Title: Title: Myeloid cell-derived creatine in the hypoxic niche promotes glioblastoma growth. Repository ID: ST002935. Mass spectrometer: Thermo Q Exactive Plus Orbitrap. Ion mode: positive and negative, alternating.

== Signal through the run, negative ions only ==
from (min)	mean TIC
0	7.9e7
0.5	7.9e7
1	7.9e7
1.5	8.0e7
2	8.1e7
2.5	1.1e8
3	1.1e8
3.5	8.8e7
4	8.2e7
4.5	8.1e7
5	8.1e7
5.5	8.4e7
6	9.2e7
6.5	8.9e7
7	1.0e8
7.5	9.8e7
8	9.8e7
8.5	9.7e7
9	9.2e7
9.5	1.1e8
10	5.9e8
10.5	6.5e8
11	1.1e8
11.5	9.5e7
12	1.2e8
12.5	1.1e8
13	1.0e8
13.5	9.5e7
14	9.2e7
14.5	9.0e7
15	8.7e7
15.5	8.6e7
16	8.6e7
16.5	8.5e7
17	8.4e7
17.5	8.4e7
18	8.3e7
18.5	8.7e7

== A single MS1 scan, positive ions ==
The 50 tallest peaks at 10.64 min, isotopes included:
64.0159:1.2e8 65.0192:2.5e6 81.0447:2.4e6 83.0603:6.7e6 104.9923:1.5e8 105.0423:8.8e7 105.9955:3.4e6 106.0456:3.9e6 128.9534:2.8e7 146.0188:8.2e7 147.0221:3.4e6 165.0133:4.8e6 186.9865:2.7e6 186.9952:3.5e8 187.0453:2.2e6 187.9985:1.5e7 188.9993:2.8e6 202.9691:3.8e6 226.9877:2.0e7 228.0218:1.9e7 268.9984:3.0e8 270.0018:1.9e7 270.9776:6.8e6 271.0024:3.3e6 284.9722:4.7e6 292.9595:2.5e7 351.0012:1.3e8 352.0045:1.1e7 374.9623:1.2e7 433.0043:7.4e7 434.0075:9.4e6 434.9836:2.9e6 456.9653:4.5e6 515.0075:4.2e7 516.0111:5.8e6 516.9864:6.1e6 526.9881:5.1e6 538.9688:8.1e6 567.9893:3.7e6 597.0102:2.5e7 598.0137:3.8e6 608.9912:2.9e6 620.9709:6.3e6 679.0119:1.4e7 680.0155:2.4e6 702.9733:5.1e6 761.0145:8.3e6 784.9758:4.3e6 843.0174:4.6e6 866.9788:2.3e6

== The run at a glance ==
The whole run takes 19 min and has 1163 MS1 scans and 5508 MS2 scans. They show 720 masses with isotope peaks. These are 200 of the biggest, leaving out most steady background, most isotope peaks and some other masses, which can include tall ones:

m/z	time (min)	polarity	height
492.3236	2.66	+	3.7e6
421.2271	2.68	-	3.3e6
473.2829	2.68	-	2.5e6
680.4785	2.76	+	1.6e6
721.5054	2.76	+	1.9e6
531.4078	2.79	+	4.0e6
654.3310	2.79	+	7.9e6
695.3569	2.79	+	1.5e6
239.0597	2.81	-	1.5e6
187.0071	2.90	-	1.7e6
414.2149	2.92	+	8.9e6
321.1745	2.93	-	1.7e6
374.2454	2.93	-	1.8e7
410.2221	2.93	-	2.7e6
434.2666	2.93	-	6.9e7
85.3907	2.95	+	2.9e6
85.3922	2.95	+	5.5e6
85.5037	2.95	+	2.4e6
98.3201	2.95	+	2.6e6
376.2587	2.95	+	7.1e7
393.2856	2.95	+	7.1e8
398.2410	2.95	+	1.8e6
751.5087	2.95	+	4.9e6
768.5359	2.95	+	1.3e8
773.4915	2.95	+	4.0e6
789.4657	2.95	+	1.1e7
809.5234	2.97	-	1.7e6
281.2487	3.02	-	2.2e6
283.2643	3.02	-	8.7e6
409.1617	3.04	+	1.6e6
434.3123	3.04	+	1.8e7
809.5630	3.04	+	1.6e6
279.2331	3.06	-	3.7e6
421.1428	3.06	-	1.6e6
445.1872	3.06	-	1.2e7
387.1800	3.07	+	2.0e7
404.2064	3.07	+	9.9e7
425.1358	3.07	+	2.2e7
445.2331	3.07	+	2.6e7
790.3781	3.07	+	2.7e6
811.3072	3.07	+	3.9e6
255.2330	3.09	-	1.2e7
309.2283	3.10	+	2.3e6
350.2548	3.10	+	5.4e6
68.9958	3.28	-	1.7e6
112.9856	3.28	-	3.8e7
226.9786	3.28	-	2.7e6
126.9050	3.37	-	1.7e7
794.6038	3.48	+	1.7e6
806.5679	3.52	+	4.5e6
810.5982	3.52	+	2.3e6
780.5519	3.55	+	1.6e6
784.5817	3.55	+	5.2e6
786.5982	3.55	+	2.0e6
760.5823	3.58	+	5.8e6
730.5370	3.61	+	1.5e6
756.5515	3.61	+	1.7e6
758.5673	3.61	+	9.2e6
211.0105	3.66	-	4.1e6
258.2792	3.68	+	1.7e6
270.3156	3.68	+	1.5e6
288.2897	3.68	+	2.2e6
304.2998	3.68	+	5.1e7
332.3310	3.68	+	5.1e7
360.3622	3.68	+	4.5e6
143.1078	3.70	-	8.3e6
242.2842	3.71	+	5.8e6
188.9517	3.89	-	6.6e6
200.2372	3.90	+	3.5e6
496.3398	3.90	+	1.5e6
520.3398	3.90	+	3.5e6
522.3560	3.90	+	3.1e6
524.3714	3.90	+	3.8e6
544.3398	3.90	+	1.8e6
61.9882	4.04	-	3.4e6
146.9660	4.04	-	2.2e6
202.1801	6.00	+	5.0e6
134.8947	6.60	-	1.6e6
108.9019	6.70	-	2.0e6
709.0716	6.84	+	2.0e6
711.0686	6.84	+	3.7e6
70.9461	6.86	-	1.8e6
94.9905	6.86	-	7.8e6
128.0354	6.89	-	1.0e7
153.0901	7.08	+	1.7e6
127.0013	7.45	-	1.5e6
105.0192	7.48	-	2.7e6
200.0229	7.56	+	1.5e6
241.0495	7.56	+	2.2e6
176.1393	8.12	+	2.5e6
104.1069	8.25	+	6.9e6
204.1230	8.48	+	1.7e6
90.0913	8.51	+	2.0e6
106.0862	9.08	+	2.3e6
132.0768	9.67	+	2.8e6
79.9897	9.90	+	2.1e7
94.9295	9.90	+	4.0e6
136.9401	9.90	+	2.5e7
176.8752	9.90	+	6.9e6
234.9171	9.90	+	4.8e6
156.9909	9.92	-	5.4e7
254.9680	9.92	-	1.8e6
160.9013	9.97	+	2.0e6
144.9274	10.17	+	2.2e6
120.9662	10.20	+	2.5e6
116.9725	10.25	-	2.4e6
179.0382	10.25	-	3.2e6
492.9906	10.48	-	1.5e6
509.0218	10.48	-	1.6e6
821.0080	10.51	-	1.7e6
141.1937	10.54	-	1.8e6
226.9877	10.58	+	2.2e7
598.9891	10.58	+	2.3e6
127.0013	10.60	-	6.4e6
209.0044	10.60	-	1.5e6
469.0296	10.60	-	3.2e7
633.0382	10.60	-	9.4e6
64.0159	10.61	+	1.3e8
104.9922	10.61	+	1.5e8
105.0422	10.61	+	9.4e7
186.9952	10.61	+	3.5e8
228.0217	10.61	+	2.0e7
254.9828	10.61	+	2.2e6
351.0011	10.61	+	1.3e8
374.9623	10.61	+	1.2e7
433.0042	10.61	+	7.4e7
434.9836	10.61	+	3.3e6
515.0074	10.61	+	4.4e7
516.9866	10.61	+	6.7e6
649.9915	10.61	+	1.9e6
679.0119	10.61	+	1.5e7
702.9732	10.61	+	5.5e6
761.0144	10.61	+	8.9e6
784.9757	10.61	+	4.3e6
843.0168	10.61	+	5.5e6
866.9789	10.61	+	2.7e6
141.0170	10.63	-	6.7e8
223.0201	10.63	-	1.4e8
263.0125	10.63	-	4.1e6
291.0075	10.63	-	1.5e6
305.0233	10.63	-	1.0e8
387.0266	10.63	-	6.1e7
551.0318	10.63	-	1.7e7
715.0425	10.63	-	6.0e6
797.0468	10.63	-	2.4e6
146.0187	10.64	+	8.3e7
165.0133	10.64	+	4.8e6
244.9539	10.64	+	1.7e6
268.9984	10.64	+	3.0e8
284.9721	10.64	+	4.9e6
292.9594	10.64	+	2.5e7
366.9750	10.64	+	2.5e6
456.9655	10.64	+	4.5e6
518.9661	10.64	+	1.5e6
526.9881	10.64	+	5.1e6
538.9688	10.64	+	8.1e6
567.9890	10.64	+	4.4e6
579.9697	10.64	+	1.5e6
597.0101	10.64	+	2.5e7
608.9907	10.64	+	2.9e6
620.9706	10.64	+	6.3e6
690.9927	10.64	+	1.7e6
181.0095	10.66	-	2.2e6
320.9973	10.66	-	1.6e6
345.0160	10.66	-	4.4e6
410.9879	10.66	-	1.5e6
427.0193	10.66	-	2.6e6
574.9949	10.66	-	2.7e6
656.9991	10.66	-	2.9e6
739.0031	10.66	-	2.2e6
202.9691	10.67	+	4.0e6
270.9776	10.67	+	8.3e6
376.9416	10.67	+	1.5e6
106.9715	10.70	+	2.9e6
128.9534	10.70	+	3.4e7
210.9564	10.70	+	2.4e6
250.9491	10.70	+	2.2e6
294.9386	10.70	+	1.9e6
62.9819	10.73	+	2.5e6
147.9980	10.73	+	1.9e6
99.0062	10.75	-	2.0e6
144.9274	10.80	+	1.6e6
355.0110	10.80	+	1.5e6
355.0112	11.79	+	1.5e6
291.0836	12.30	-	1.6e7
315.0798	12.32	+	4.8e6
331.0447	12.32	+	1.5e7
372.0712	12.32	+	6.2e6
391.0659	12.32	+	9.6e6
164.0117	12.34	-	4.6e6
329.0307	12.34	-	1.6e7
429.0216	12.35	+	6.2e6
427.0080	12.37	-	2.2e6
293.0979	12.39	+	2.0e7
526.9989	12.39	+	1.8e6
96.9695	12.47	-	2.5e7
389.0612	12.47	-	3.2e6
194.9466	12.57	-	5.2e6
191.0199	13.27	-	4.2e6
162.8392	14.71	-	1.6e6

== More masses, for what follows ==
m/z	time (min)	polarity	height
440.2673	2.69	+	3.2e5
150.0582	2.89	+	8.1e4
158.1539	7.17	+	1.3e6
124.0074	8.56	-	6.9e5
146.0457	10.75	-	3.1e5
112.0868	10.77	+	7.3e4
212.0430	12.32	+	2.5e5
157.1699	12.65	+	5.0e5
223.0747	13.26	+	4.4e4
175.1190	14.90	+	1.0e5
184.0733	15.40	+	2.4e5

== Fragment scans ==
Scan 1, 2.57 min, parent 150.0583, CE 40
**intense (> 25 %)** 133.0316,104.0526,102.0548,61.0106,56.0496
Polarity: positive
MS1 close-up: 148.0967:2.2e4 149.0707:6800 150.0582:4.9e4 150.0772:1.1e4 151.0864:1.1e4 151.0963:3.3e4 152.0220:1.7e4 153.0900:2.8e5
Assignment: Level 2: Methionine | C5H11NO2S | [M+H]+ | CSCCC(N)C(=O)O.
Assigned peaks:
  m/z 133.0316 C5H9O2S+ (NH3 lost)
  m/z 104.0526 C4H10NS+ (CH2O2 lost)
  m/z 102.0548 C4H8NO2+ (CH4S lost)
  m/z 61.0106 C2H5S+ (C3H7NO2 lost)
  m/z 56.0496 C3H6N+ (C2H6O2S lost)

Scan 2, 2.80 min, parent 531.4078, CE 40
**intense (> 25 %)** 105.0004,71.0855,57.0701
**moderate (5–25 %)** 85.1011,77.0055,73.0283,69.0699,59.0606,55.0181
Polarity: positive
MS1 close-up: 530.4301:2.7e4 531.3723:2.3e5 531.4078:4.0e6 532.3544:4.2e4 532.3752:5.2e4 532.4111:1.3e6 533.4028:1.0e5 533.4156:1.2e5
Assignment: Likely CCCCCCCCCCCCOC(=O)CCSCCC(=O)OCCCCCCC(O)CCCCC or a close isomer (C30H58O5S, [M+H]+). (p = 0.86).
Assigned peaks:
  m/z 105.0004 C3H5O2S+
  m/z 85.1011 C6H13+
  m/z 77.0055 C2H5OS+
  m/z 73.0283 C3H5O2+
  m/z 71.0855 C5H11+
  m/z 69.0699 C5H9+
  m/z 57.0701 C4H9+
  m/z 55.0181 C3H3O+

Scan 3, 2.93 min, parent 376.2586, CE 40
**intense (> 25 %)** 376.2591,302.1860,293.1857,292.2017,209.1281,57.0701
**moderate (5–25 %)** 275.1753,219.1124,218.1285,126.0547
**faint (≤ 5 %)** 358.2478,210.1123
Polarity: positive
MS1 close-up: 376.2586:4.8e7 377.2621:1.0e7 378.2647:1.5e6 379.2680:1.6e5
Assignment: Likely CC(C)(C)C(=O)Nc1cc(NC(=O)C(C)(C)C)cc(NC(=O)C(C)(C)C)c1 (C21H33N3O3, [M+H]+). (p = 0.75).
Assigned peaks:
  m/z 376.2591 precursor
  m/z 358.2478 C21H32N3O2+ (H2O lost)
  m/z 302.1860 C17H24N3O2+ (C4H10O lost)
  m/z 293.1857 C16H25N2O3+ (C5H9N lost)
  m/z 292.2017 C16H26N3O2+ (piece *Nc1cc(NC(=O)C(C)(C)C)cc(NC(=O)C(C)(C)C)c1)
  m/z 275.1753 C16H23N2O2+ (piece *c1cc(NC(=O)C(C)(C)C)cc(NC(=O)C(C)(C)C)c1)
  m/z 219.1124 C12H15N2O2+ (C9H19NO lost)
  m/z 218.1285 C12H16N3O+ (C9H18O2 lost)
  m/z 210.1123 C11H16NO3+ (C10H18N2 lost)
  m/z 209.1281 C11H17N2O2+ (C10H17NO lost)
  m/z 126.0547 C6H8NO2+
  m/z 57.0701 C4H9+ (piece *C(C)(C)C)
Structure candidates for C21H33N3O3 [M+H]+, most likely first:
  CC(C)(C)C(=O)Nc1cc(NC(=O)C(C)(C)C)cc(NC(=O)C(C)(C)C)c1: 0.75
  something else: 0.25

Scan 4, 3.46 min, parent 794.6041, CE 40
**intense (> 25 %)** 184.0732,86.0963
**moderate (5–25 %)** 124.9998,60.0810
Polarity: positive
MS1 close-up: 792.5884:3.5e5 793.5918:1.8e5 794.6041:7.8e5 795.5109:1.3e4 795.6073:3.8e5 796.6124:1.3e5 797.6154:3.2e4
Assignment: Lipid: PC O-38:5 (C46H84NO7P, [M+H]+).
Assigned peaks:
  m/z 184.0732 C5H15NO4P+
  m/z 124.9998 C2H6O4P+
  m/z 86.0963 C5H12N+
  m/z 60.0810 C3H10N+

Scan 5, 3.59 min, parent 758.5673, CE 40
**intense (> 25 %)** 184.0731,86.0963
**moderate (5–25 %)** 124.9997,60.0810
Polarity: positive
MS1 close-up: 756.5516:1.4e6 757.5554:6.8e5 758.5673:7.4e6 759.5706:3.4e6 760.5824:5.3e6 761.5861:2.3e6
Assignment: Level 3: PC 34:2 | C42H80NO8P | [M+H]+.
Assigned peaks:
  m/z 184.0731 C5H15NO4P+
  m/z 124.9997 C2H6O4P+
  m/z 86.0963 C5H12N+
  m/z 60.0810 C3H10N+

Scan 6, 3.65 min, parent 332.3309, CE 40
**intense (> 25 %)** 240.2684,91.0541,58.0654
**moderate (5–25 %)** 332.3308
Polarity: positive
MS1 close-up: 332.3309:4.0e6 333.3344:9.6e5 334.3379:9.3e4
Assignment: [M]+ of C23H42N: Benzyl-dimethyl-tetradecylammonium, CCCCCCCCCCCCCC[N+](C)(C)Cc1ccccc1, or an isomer much like it. (p = 0.97).
Assigned peaks:
  m/z 332.3308 precursor
  m/z 240.2684 C16H34N+ (C7H8 lost)
  m/z 91.0541 C7H7+
  m/z 58.0654 C3H8N+

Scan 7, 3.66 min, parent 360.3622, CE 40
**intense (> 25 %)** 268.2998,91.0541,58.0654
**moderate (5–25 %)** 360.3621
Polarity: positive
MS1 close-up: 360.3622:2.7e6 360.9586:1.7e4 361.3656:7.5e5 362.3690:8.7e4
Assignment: [M]+ of C25H46N: Cetalkonium, CCCCCCCCCCCCCCCC[N+](C)(C)Cc1ccccc1, or an isomer much like it. (p = 0.97).
Assigned peaks:
  m/z 360.3621 precursor
  m/z 268.2998 C18H38N+ (C7H8 lost)
  m/z 91.0541 C7H7+
  m/z 58.0654 C3H8N+

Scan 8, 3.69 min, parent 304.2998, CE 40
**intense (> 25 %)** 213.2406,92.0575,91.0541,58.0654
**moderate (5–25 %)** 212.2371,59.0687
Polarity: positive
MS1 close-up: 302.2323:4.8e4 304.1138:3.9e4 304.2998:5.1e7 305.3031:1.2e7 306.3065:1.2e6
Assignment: [M]+ of C21H38N: Benzododecinium, CCCCCCCCCCCC[N+](C)(C)Cc1ccccc1, or an isomer much like it. (p = 0.99). Likely class: Benzene and substituted derivatives.
Assigned peaks:
  m/z 212.2371 C14H30N+ (C7H8 lost)
  m/z 91.0541 C7H7+
  m/z 58.0654 C3H8N+

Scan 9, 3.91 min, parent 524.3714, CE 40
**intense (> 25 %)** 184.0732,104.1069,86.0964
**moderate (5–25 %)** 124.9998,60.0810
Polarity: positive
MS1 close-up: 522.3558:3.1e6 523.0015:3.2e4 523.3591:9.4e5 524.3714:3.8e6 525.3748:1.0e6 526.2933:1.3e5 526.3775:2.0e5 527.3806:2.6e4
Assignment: Fragments are those of a lysophosphatidylcholine. Mass fits LPC 18:0, C26H54NO7P, as [M+H]+.
Assigned peaks:
  m/z 184.0732 C5H15NO4P+
  m/z 124.9998 C2H6O4P+
  m/z 104.1069 C5H14NO+
  m/z 86.0964 C5H12N+
  m/z 60.0810 C3H10N+

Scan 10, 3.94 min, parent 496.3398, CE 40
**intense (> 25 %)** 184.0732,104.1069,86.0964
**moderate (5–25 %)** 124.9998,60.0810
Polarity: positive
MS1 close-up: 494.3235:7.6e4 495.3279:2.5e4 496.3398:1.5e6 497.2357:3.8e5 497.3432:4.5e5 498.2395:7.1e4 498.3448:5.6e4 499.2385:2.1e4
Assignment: [M+H]+ of LPC 16:0, C24H50NO7P (rule-based lipid annotation).
Assigned peaks:
  m/z 184.0732 C5H15NO4P+
  m/z 124.9998 C2H6O4P+
  m/z 104.1069 C5H14NO+
  m/z 86.0964 C5H12N+
  m/z 60.0810 C3H10N+

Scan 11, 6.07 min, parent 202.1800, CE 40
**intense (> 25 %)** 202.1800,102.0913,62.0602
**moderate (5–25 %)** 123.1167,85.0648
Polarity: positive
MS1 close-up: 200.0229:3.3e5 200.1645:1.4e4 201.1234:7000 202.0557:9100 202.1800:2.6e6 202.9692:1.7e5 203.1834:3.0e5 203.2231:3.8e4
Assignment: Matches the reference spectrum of 4-Hydroxy-1-(2-hydroxyethyl)-2,2,6,6-tetramethylpiperidine. Formula C11H23NO2, ion [M+H]+, structure CC1(C)CC(O)CC(C)(C)N1CCO.
Assigned peaks:
  m/z 202.1800 precursor
  m/z 123.1167 C9H15+
  m/z 102.0913 C5H12NO+ (C6H12O lost)
  m/z 85.0648 C5H9O+ (C6H15NO lost)
  m/z 62.0602 C2H8NO+ (C9H16O lost)

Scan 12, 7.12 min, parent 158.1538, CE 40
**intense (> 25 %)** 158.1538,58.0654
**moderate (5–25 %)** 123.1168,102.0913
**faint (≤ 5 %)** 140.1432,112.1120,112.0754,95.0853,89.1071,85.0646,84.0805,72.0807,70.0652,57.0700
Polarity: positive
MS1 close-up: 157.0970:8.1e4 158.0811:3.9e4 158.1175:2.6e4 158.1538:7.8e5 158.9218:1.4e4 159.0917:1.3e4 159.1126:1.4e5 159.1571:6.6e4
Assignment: Tentatively 2,2,6,6-Tetramethyl-4-piperidinol, CC1(C)CC(O)CC(C)(C)N1 (C9H19NO, [M+H]+). (p = 0.57).
Assigned peaks:
  m/z 158.1538 precursor
  m/z 140.1432 C9H18N+ (H2O lost)
  m/z 123.1168 C9H15+ (H2O + NH3 lost)
  m/z 112.1120 C7H14N+ (C2H6O lost)
  m/z 102.0913 C5H12NO+ (C4H8 lost)
  m/z 95.0853 C7H11+
  m/z 85.0646 C5H9O+ (C4H11N lost)
  m/z 84.0805 C5H10N+ (C4H10O lost)
  m/z 72.0807 C4H10N+ (C5H10O lost)
  m/z 70.0652 C4H8N+ (C5H12O lost)
  m/z 58.0654 C3H8N+ (C6H12O lost)
  m/z 57.0700 C4H9+ (C5H11NO lost)
Structure candidates for C9H19NO [M+H]+, most likely first:
  2,2,6,6-Tetramethyl-4-piperidinol, CC1(C)CC(O)CC(C)(C)N1: 0.57
  something else: 0.43

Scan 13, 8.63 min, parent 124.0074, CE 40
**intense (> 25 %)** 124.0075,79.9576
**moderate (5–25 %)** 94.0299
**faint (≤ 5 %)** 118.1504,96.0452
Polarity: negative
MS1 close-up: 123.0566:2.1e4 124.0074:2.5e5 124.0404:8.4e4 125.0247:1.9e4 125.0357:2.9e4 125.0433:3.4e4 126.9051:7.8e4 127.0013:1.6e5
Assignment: Best structure, with high confidence: Taurine, NCCS(=O)(=O)O (C2H7NO3S, [M-H]-). (p = 0.94).
Structure candidates for C2H7NO3S [M-H]-, most likely first:
  Taurine, NCCS(=O)(=O)O: 0.94
  something else: 0.06

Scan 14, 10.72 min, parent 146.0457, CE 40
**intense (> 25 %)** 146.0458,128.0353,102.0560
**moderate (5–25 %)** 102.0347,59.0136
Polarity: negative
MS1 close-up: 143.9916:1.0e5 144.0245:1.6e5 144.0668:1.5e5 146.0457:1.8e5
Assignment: Likely glutamic acid, NC(CCC(=O)O)C(=O)O (C5H9NO4, [M-H]-). (p = 0.87).
Assigned peaks:
  m/z 146.0458 precursor
  m/z 128.0353 C5H6NO3- (H2O lost)
  m/z 102.0560 C4H8NO2- (CO2 lost)
  m/z 59.0136 C2H3O2- acetate or sugar cross-ring ion
Structure candidates for C5H9NO4 [M-H]-, most likely first:
  glutamic acid, NC(CCC(=O)O)C(=O)O: 0.87
  something else: 0.13

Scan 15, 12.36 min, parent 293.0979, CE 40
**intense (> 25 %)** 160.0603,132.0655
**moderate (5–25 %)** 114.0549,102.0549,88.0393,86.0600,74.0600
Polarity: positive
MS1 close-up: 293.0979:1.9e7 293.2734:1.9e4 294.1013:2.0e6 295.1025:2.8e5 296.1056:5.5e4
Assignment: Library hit: EDTA; C10H16N2O8; [M+H]+; C(C(=O)O)N(CCN(CC(=O)O)CC(=O)O)CC(=O)O.
Assigned peaks:
  m/z 160.0603 C6H10NO4+ (piece *CCN(CC(=O)O)CC(=O)O)
  m/z 132.0655 C5H10NO3+ (C5H7NO5 lost)
  m/z 114.0549 C5H8NO2+ (C5H9NO6 lost)
  m/z 102.0549 C4H8NO2+ (C6H9NO6 lost)
  m/z 88.0393 C3H6NO2+
  m/z 86.0600 C4H8NO+
  m/z 74.0600 C3H8NO+

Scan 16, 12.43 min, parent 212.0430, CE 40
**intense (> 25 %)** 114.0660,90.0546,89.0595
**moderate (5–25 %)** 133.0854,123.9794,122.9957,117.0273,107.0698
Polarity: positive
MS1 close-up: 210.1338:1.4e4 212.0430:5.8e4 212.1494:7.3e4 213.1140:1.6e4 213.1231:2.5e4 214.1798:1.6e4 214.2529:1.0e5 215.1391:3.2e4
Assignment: Likely Phosphocreatine, CN(CC(=O)O)C(=N)NP(=O)(O)O (C4H10N3O5P, [M+H]+). (p = 0.84) Likely class: Carboxylic acids and derivatives. The spectrum may be mixed.
Assigned peaks:
  m/z 123.9794 CH3NO4P+ (C3H8N2O lost)
  m/z 114.0660 C4H8N3O+ (H3PO4 lost)
  m/z 90.0546 C3H8NO2+ (CH3N2O3P lost)
Structure candidates for C4H10N3O5P [M+H]+, most likely first:
  Phosphocreatine, CN(CC(=O)O)C(=N)NP(=O)(O)O: 0.84
  something else: 0.16

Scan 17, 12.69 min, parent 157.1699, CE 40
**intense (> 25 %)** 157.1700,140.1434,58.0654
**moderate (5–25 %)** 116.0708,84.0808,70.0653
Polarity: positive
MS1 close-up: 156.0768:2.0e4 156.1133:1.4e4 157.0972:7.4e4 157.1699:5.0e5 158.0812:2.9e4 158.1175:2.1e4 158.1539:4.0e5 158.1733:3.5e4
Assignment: Tentatively 4-Amino-2,2,6,6-tetramethylpyridine, CC1(C)CC(N)CC(C)(C)N1 (C9H20N2, [M+H]+). (p = 0.52).
Assigned peaks:
  m/z 157.1700 precursor
  m/z 140.1434 C9H18N+ (NH3 lost)
  m/z 84.0808 C5H10N+ (C4H11N lost)
  m/z 70.0653 C4H8N+ (C5H13N lost)
  m/z 58.0654 C3H8N+ (C6H13N lost)
Structure candidates for C9H20N2 [M+H]+, most likely first:
  4-Amino-2,2,6,6-tetramethylpyridine, CC1(C)CC(N)CC(C)(C)N1: 0.52
  something else: 0.48

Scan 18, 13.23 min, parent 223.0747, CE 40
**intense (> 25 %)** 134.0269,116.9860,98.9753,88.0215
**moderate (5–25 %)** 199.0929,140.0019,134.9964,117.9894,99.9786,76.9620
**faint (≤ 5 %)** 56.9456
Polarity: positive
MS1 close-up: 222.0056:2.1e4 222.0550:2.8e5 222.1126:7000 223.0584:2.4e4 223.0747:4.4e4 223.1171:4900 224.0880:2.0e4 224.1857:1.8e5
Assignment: Best structure, with high confidence: Cystathionine, NC(CCSCC(N)C(=O)O)C(=O)O (C7H14N2O4S, [M+H]+). (p = 0.97).
Assigned peaks:
  m/z 140.0019 C2H6NO4S+ (C5H9N lost)
  m/z 134.0269 C4H8NO2S+ (C3H7NO2 lost)
  m/z 98.9753 H3O4S+ (C7H12N2 lost)
  m/z 88.0215 C3H6NS+ (C4H9NO4 lost)
Structure candidates for C7H14N2O4S [M+H]+, most likely first:
  Cystathionine, NC(CCSCC(N)C(=O)O)C(=O)O: 0.97
  something else: 0.03

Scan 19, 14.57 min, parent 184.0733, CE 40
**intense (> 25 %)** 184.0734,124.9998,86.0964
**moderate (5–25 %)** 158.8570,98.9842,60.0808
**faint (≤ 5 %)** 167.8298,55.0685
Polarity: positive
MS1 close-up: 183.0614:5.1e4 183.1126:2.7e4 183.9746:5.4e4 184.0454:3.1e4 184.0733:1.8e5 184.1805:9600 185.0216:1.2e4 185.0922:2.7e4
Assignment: Best structure, with high confidence: Phosphocholine, C[N+](C)(C)CCOP(=O)([O-])O (C5H15NO4P, [M]+). (p = 0.96).
Assigned peaks:
  m/z 184.0734 precursor
  m/z 124.9998 C2H6O4P+ (C3H9N lost)
  m/z 98.9842 H4O4P+ (C5H11N lost)
  m/z 86.0964 C5H12N+ (H3PO4 lost)
  m/z 60.0808 C3H10N+ protonated trimethylamine
Structure candidates for C5H14NO4P [M]+, most likely first:
  Phosphocholine, C[N+](C)(C)CCOP(=O)([O-])O: 0.96
  something else: 0.04

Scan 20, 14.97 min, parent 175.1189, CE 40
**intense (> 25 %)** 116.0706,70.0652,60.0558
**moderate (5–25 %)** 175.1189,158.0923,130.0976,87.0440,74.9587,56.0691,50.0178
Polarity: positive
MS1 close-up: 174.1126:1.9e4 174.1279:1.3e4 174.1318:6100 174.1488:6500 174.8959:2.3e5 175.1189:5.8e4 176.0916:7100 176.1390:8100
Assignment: Arginine, C6H14N4O2, [M+H]+, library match (level 2). SMILES N=C(N)NCCCC(N)C(=O)O Stereochemistry is not determined.
Assigned peaks:
  m/z 175.1189 precursor
  m/z 158.0923 C6H12N3O2+ (NH3 lost)
  m/z 130.0976 C5H12N3O+ (CH3NO lost)
  m/z 116.0706 C5H10NO2+ (piece *CCCC(N)C(=O)O)
  m/z 70.0652 C4H8N+ (C2H7N3O2 lost)

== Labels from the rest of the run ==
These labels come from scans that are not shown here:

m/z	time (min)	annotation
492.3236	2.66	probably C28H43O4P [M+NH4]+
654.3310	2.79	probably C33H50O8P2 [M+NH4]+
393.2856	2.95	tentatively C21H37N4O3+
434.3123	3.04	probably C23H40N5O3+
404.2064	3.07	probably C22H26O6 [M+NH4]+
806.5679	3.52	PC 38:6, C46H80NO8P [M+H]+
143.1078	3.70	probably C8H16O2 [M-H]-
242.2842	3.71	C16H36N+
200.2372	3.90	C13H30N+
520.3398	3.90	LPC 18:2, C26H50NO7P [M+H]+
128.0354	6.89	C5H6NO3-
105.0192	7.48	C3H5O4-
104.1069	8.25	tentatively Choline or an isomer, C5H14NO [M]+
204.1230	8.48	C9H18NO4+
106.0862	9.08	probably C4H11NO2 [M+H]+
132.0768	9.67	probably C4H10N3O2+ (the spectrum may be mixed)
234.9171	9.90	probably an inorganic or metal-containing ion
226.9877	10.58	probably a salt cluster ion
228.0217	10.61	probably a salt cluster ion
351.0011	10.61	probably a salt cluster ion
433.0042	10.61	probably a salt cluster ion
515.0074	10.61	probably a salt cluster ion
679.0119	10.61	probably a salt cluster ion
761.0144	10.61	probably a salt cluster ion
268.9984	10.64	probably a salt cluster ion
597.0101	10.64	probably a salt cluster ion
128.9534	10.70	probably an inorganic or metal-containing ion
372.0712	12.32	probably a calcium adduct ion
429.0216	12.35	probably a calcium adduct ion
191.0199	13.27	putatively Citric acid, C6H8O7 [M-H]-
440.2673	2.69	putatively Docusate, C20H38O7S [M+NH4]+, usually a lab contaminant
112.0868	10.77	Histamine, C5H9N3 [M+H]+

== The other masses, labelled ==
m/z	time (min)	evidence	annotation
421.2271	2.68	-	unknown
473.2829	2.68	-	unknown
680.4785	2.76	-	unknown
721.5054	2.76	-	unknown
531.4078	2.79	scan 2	likely CCCCCCCCCCCCOC(=O)CCSCCC(=O)OCCCCCCC(O)CCCCC or an isomer, C30H58O5S [M+H]+, usually a lab contaminant
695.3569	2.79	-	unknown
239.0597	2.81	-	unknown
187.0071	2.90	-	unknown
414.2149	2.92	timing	probably [M+K]+ of the molecule that gives 376.2587 (C21H33N3O3), usually a lab contaminant
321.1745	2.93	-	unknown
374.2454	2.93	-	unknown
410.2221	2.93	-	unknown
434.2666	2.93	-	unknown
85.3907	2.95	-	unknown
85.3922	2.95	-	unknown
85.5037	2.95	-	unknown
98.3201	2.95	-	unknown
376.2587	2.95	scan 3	likely CC(C)(C)C(=O)Nc1cc(NC(=O)C(C)(C)C)cc(NC(=O)C(C)(C)C)c1, C21H33N3O3 [M+H]+, usually a lab contaminant
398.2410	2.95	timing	probably [M+Na]+ of the molecule that gives 376.2587 (C21H33N3O3), usually a lab contaminant
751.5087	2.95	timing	probably [2M+H]+ of the molecule that gives 376.2587 (C21H33N3O3), usually a lab contaminant
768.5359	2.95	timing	probably [2M+NH4]+ of the molecule that gives 376.2587 (C21H33N3O3), usually a lab contaminant
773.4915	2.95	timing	probably [2M+Na]+ of the molecule that gives 376.2587 (C21H33N3O3), usually a lab contaminant
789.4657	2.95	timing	probably [2M+K]+ of the molecule that gives 376.2587 (C21H33N3O3), usually a lab contaminant
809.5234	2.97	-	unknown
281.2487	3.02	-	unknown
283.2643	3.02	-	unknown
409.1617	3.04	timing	probably [M+Na]+ of the molecule that gives 404.2064 (C22H26O6)
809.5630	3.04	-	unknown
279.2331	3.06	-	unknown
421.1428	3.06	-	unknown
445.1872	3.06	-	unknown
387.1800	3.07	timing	probably [M+H]+ of the molecule that gives 404.2064 (C22H26O6)
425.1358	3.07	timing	probably [M+K]+ of the molecule that gives 404.2064 (C22H26O6)
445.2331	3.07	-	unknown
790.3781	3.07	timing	probably [2M+NH4]+ of the molecule that gives 404.2064 (C22H26O6)
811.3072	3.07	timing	probably [2M+K]+ of the molecule that gives 404.2064 (C22H26O6)
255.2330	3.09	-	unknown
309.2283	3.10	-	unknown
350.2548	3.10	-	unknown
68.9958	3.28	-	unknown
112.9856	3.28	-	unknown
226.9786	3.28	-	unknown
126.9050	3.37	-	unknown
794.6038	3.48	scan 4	PC O-38:5, C46H84NO7P [M+H]+
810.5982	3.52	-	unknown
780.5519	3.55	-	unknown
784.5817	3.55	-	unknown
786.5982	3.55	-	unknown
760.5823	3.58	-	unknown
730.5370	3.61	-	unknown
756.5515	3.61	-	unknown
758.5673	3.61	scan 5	PC 34:2, C42H80NO8P [M+H]+
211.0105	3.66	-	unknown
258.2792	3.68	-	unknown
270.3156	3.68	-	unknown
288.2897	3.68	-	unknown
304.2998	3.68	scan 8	Benzododecinium or an isomer, C21H38N [M]+, usually a lab contaminant
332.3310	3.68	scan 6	Benzyl-dimethyl-tetradecylammonium or an isomer, C23H42N [M]+, usually a lab contaminant
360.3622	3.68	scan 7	Cetalkonium or an isomer, C25H46N [M]+, usually a lab contaminant
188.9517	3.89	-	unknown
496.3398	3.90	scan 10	LPC 16:0, C24H50NO7P [M+H]+
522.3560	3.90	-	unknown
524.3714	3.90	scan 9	LPC 18:0, C26H54NO7P [M+H]+
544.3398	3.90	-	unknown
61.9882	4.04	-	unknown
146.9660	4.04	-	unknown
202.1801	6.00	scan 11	putatively 4-Hydroxy-1-(2-hydroxyethyl)-2,2,6,6-tetramethylpiperidine, C11H23NO2 [M+H]+, usually a lab contaminant
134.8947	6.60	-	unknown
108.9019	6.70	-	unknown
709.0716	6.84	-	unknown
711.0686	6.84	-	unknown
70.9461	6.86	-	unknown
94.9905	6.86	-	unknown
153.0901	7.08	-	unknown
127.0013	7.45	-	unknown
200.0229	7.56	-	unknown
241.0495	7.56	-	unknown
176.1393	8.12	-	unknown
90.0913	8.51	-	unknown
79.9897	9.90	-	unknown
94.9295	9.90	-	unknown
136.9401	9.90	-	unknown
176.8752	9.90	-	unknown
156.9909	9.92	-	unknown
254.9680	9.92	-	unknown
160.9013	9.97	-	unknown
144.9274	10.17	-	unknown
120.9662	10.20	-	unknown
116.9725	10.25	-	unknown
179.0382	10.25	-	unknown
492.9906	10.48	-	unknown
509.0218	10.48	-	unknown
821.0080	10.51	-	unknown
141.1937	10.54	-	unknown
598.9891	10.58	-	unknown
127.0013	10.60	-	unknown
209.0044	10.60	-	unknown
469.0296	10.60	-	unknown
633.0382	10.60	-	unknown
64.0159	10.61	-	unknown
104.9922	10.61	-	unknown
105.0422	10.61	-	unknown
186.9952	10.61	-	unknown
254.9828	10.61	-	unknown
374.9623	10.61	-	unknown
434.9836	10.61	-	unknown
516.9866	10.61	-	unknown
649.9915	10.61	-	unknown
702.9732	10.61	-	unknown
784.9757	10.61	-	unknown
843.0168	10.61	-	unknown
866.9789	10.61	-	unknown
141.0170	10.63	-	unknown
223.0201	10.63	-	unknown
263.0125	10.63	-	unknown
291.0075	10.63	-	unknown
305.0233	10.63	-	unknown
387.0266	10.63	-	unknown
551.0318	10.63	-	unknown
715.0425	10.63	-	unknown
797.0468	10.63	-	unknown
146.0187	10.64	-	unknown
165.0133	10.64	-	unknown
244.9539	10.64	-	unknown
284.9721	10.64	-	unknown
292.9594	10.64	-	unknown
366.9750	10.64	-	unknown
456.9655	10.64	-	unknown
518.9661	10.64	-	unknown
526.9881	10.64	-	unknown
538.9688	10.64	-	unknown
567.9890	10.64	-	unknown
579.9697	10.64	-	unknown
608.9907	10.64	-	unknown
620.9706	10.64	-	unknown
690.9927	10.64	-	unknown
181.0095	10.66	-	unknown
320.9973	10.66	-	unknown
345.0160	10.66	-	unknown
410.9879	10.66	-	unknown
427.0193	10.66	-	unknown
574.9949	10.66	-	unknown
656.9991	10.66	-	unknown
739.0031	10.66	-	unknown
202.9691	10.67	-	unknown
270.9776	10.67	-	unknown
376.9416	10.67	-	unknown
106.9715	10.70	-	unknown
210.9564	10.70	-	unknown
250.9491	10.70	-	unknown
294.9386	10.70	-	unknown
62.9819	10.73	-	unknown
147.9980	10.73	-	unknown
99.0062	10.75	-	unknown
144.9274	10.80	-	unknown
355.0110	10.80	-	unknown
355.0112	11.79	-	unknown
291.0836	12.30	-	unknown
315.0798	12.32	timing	probably [M+Na]+ of the molecule that gives 293.0979 (putatively EDTA), usually a lab contaminant
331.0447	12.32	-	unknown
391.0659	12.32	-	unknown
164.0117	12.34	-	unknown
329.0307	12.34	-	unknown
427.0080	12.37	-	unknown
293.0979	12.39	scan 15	putatively EDTA, C10H16N2O8 [M+H]+, usually a lab contaminant
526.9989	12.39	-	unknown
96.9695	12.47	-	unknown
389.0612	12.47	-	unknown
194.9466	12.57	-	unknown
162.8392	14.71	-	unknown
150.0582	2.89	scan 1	putatively Methionine, C5H11NO2S [M+H]+
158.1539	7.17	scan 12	tentatively 2,2,6,6-Tetramethyl-4-piperidinol, C9H19NO [M+H]+, usually a lab contaminant
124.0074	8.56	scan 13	Taurine, C2H7NO3S [M-H]-
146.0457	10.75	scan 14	likely glutamic acid, C5H9NO4 [M-H]-
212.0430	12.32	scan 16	likely Phosphocreatine, C4H10N3O5P [M+H]+ (the spectrum may be mixed)
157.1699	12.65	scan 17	tentatively 4-Amino-2,2,6,6-tetramethylpyridine, C9H20N2 [M+H]+, usually a lab contaminant
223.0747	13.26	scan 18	Cystathionine, C7H14N2O4S [M+H]+
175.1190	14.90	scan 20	putatively Arginine, C6H14N4O2 [M+H]+
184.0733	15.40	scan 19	Phosphocholine, C5H15NO4P [M]+

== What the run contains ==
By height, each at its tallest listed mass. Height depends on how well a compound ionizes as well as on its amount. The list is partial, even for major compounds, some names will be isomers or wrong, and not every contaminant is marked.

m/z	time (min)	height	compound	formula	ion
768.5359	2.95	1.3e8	likely CC(C)(C)C(=O)Nc1cc(NC(=O)C(C)(C)C)cc(NC(=O)C(C)(C)C)c1, usually a lab contaminant	C21H33N3O3	probably [2M+NH4]+
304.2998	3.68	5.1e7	Benzododecinium or an isomer, usually a lab contaminant	C21H38N	[M]+
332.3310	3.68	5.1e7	Benzyl-dimethyl-tetradecylammonium or an isomer, usually a lab contaminant	C23H42N	[M]+
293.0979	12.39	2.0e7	putatively EDTA, usually a lab contaminant	C10H16N2O8	[M+H]+
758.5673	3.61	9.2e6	PC 34:2	C42H80NO8P	[M+H]+
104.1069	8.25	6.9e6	tentatively Choline or an isomer	C5H14NO	[M]+
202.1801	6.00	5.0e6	putatively 4-Hydroxy-1-(2-hydroxyethyl)-2,2,6,6-tetramethylpiperidine, usually a lab contaminant	C11H23NO2	[M+H]+
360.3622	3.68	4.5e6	Cetalkonium or an isomer, usually a lab contaminant	C25H46N	[M]+
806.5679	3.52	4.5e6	PC 38:6	C46H80NO8P	[M+H]+
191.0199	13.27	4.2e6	putatively Citric acid	C6H8O7	[M-H]-
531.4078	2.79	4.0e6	likely CCCCCCCCCCCCOC(=O)CCSCCC(=O)OCCCCCCC(O)CCCCC or an isomer, usually a lab contaminant	C30H58O5S	[M+H]+
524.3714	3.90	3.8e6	LPC 18:0	C26H54NO7P	[M+H]+
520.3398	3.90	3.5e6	LPC 18:2	C26H50NO7P	[M+H]+
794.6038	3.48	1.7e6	PC O-38:5	C46H84NO7P	[M+H]+
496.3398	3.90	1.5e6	LPC 16:0	C24H50NO7P	[M+H]+
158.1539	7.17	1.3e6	tentatively 2,2,6,6-Tetramethyl-4-piperidinol, usually a lab contaminant	C9H19NO	[M+H]+
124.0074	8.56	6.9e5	Taurine	C2H7NO3S	[M-H]-
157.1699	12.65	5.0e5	tentatively 4-Amino-2,2,6,6-tetramethylpyridine, usually a lab contaminant	C9H20N2	[M+H]+
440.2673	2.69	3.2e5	putatively Docusate, usually a lab contaminant	C20H38O7S	[M+NH4]+
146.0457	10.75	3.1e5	likely glutamic acid	C5H9NO4	[M-H]-
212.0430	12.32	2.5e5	likely Phosphocreatine (the spectrum may be mixed)	C4H10N3O5P	[M+H]+
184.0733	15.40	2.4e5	Phosphocholine	C5H15NO4P	[M]+
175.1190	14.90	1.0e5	putatively Arginine	C6H14N4O2	[M+H]+
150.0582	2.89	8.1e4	putatively Methionine	C5H11NO2S	[M+H]+
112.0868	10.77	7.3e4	Histamine	C5H9N3	[M+H]+
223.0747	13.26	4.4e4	Cystathionine	C7H14N2O4S	[M+H]+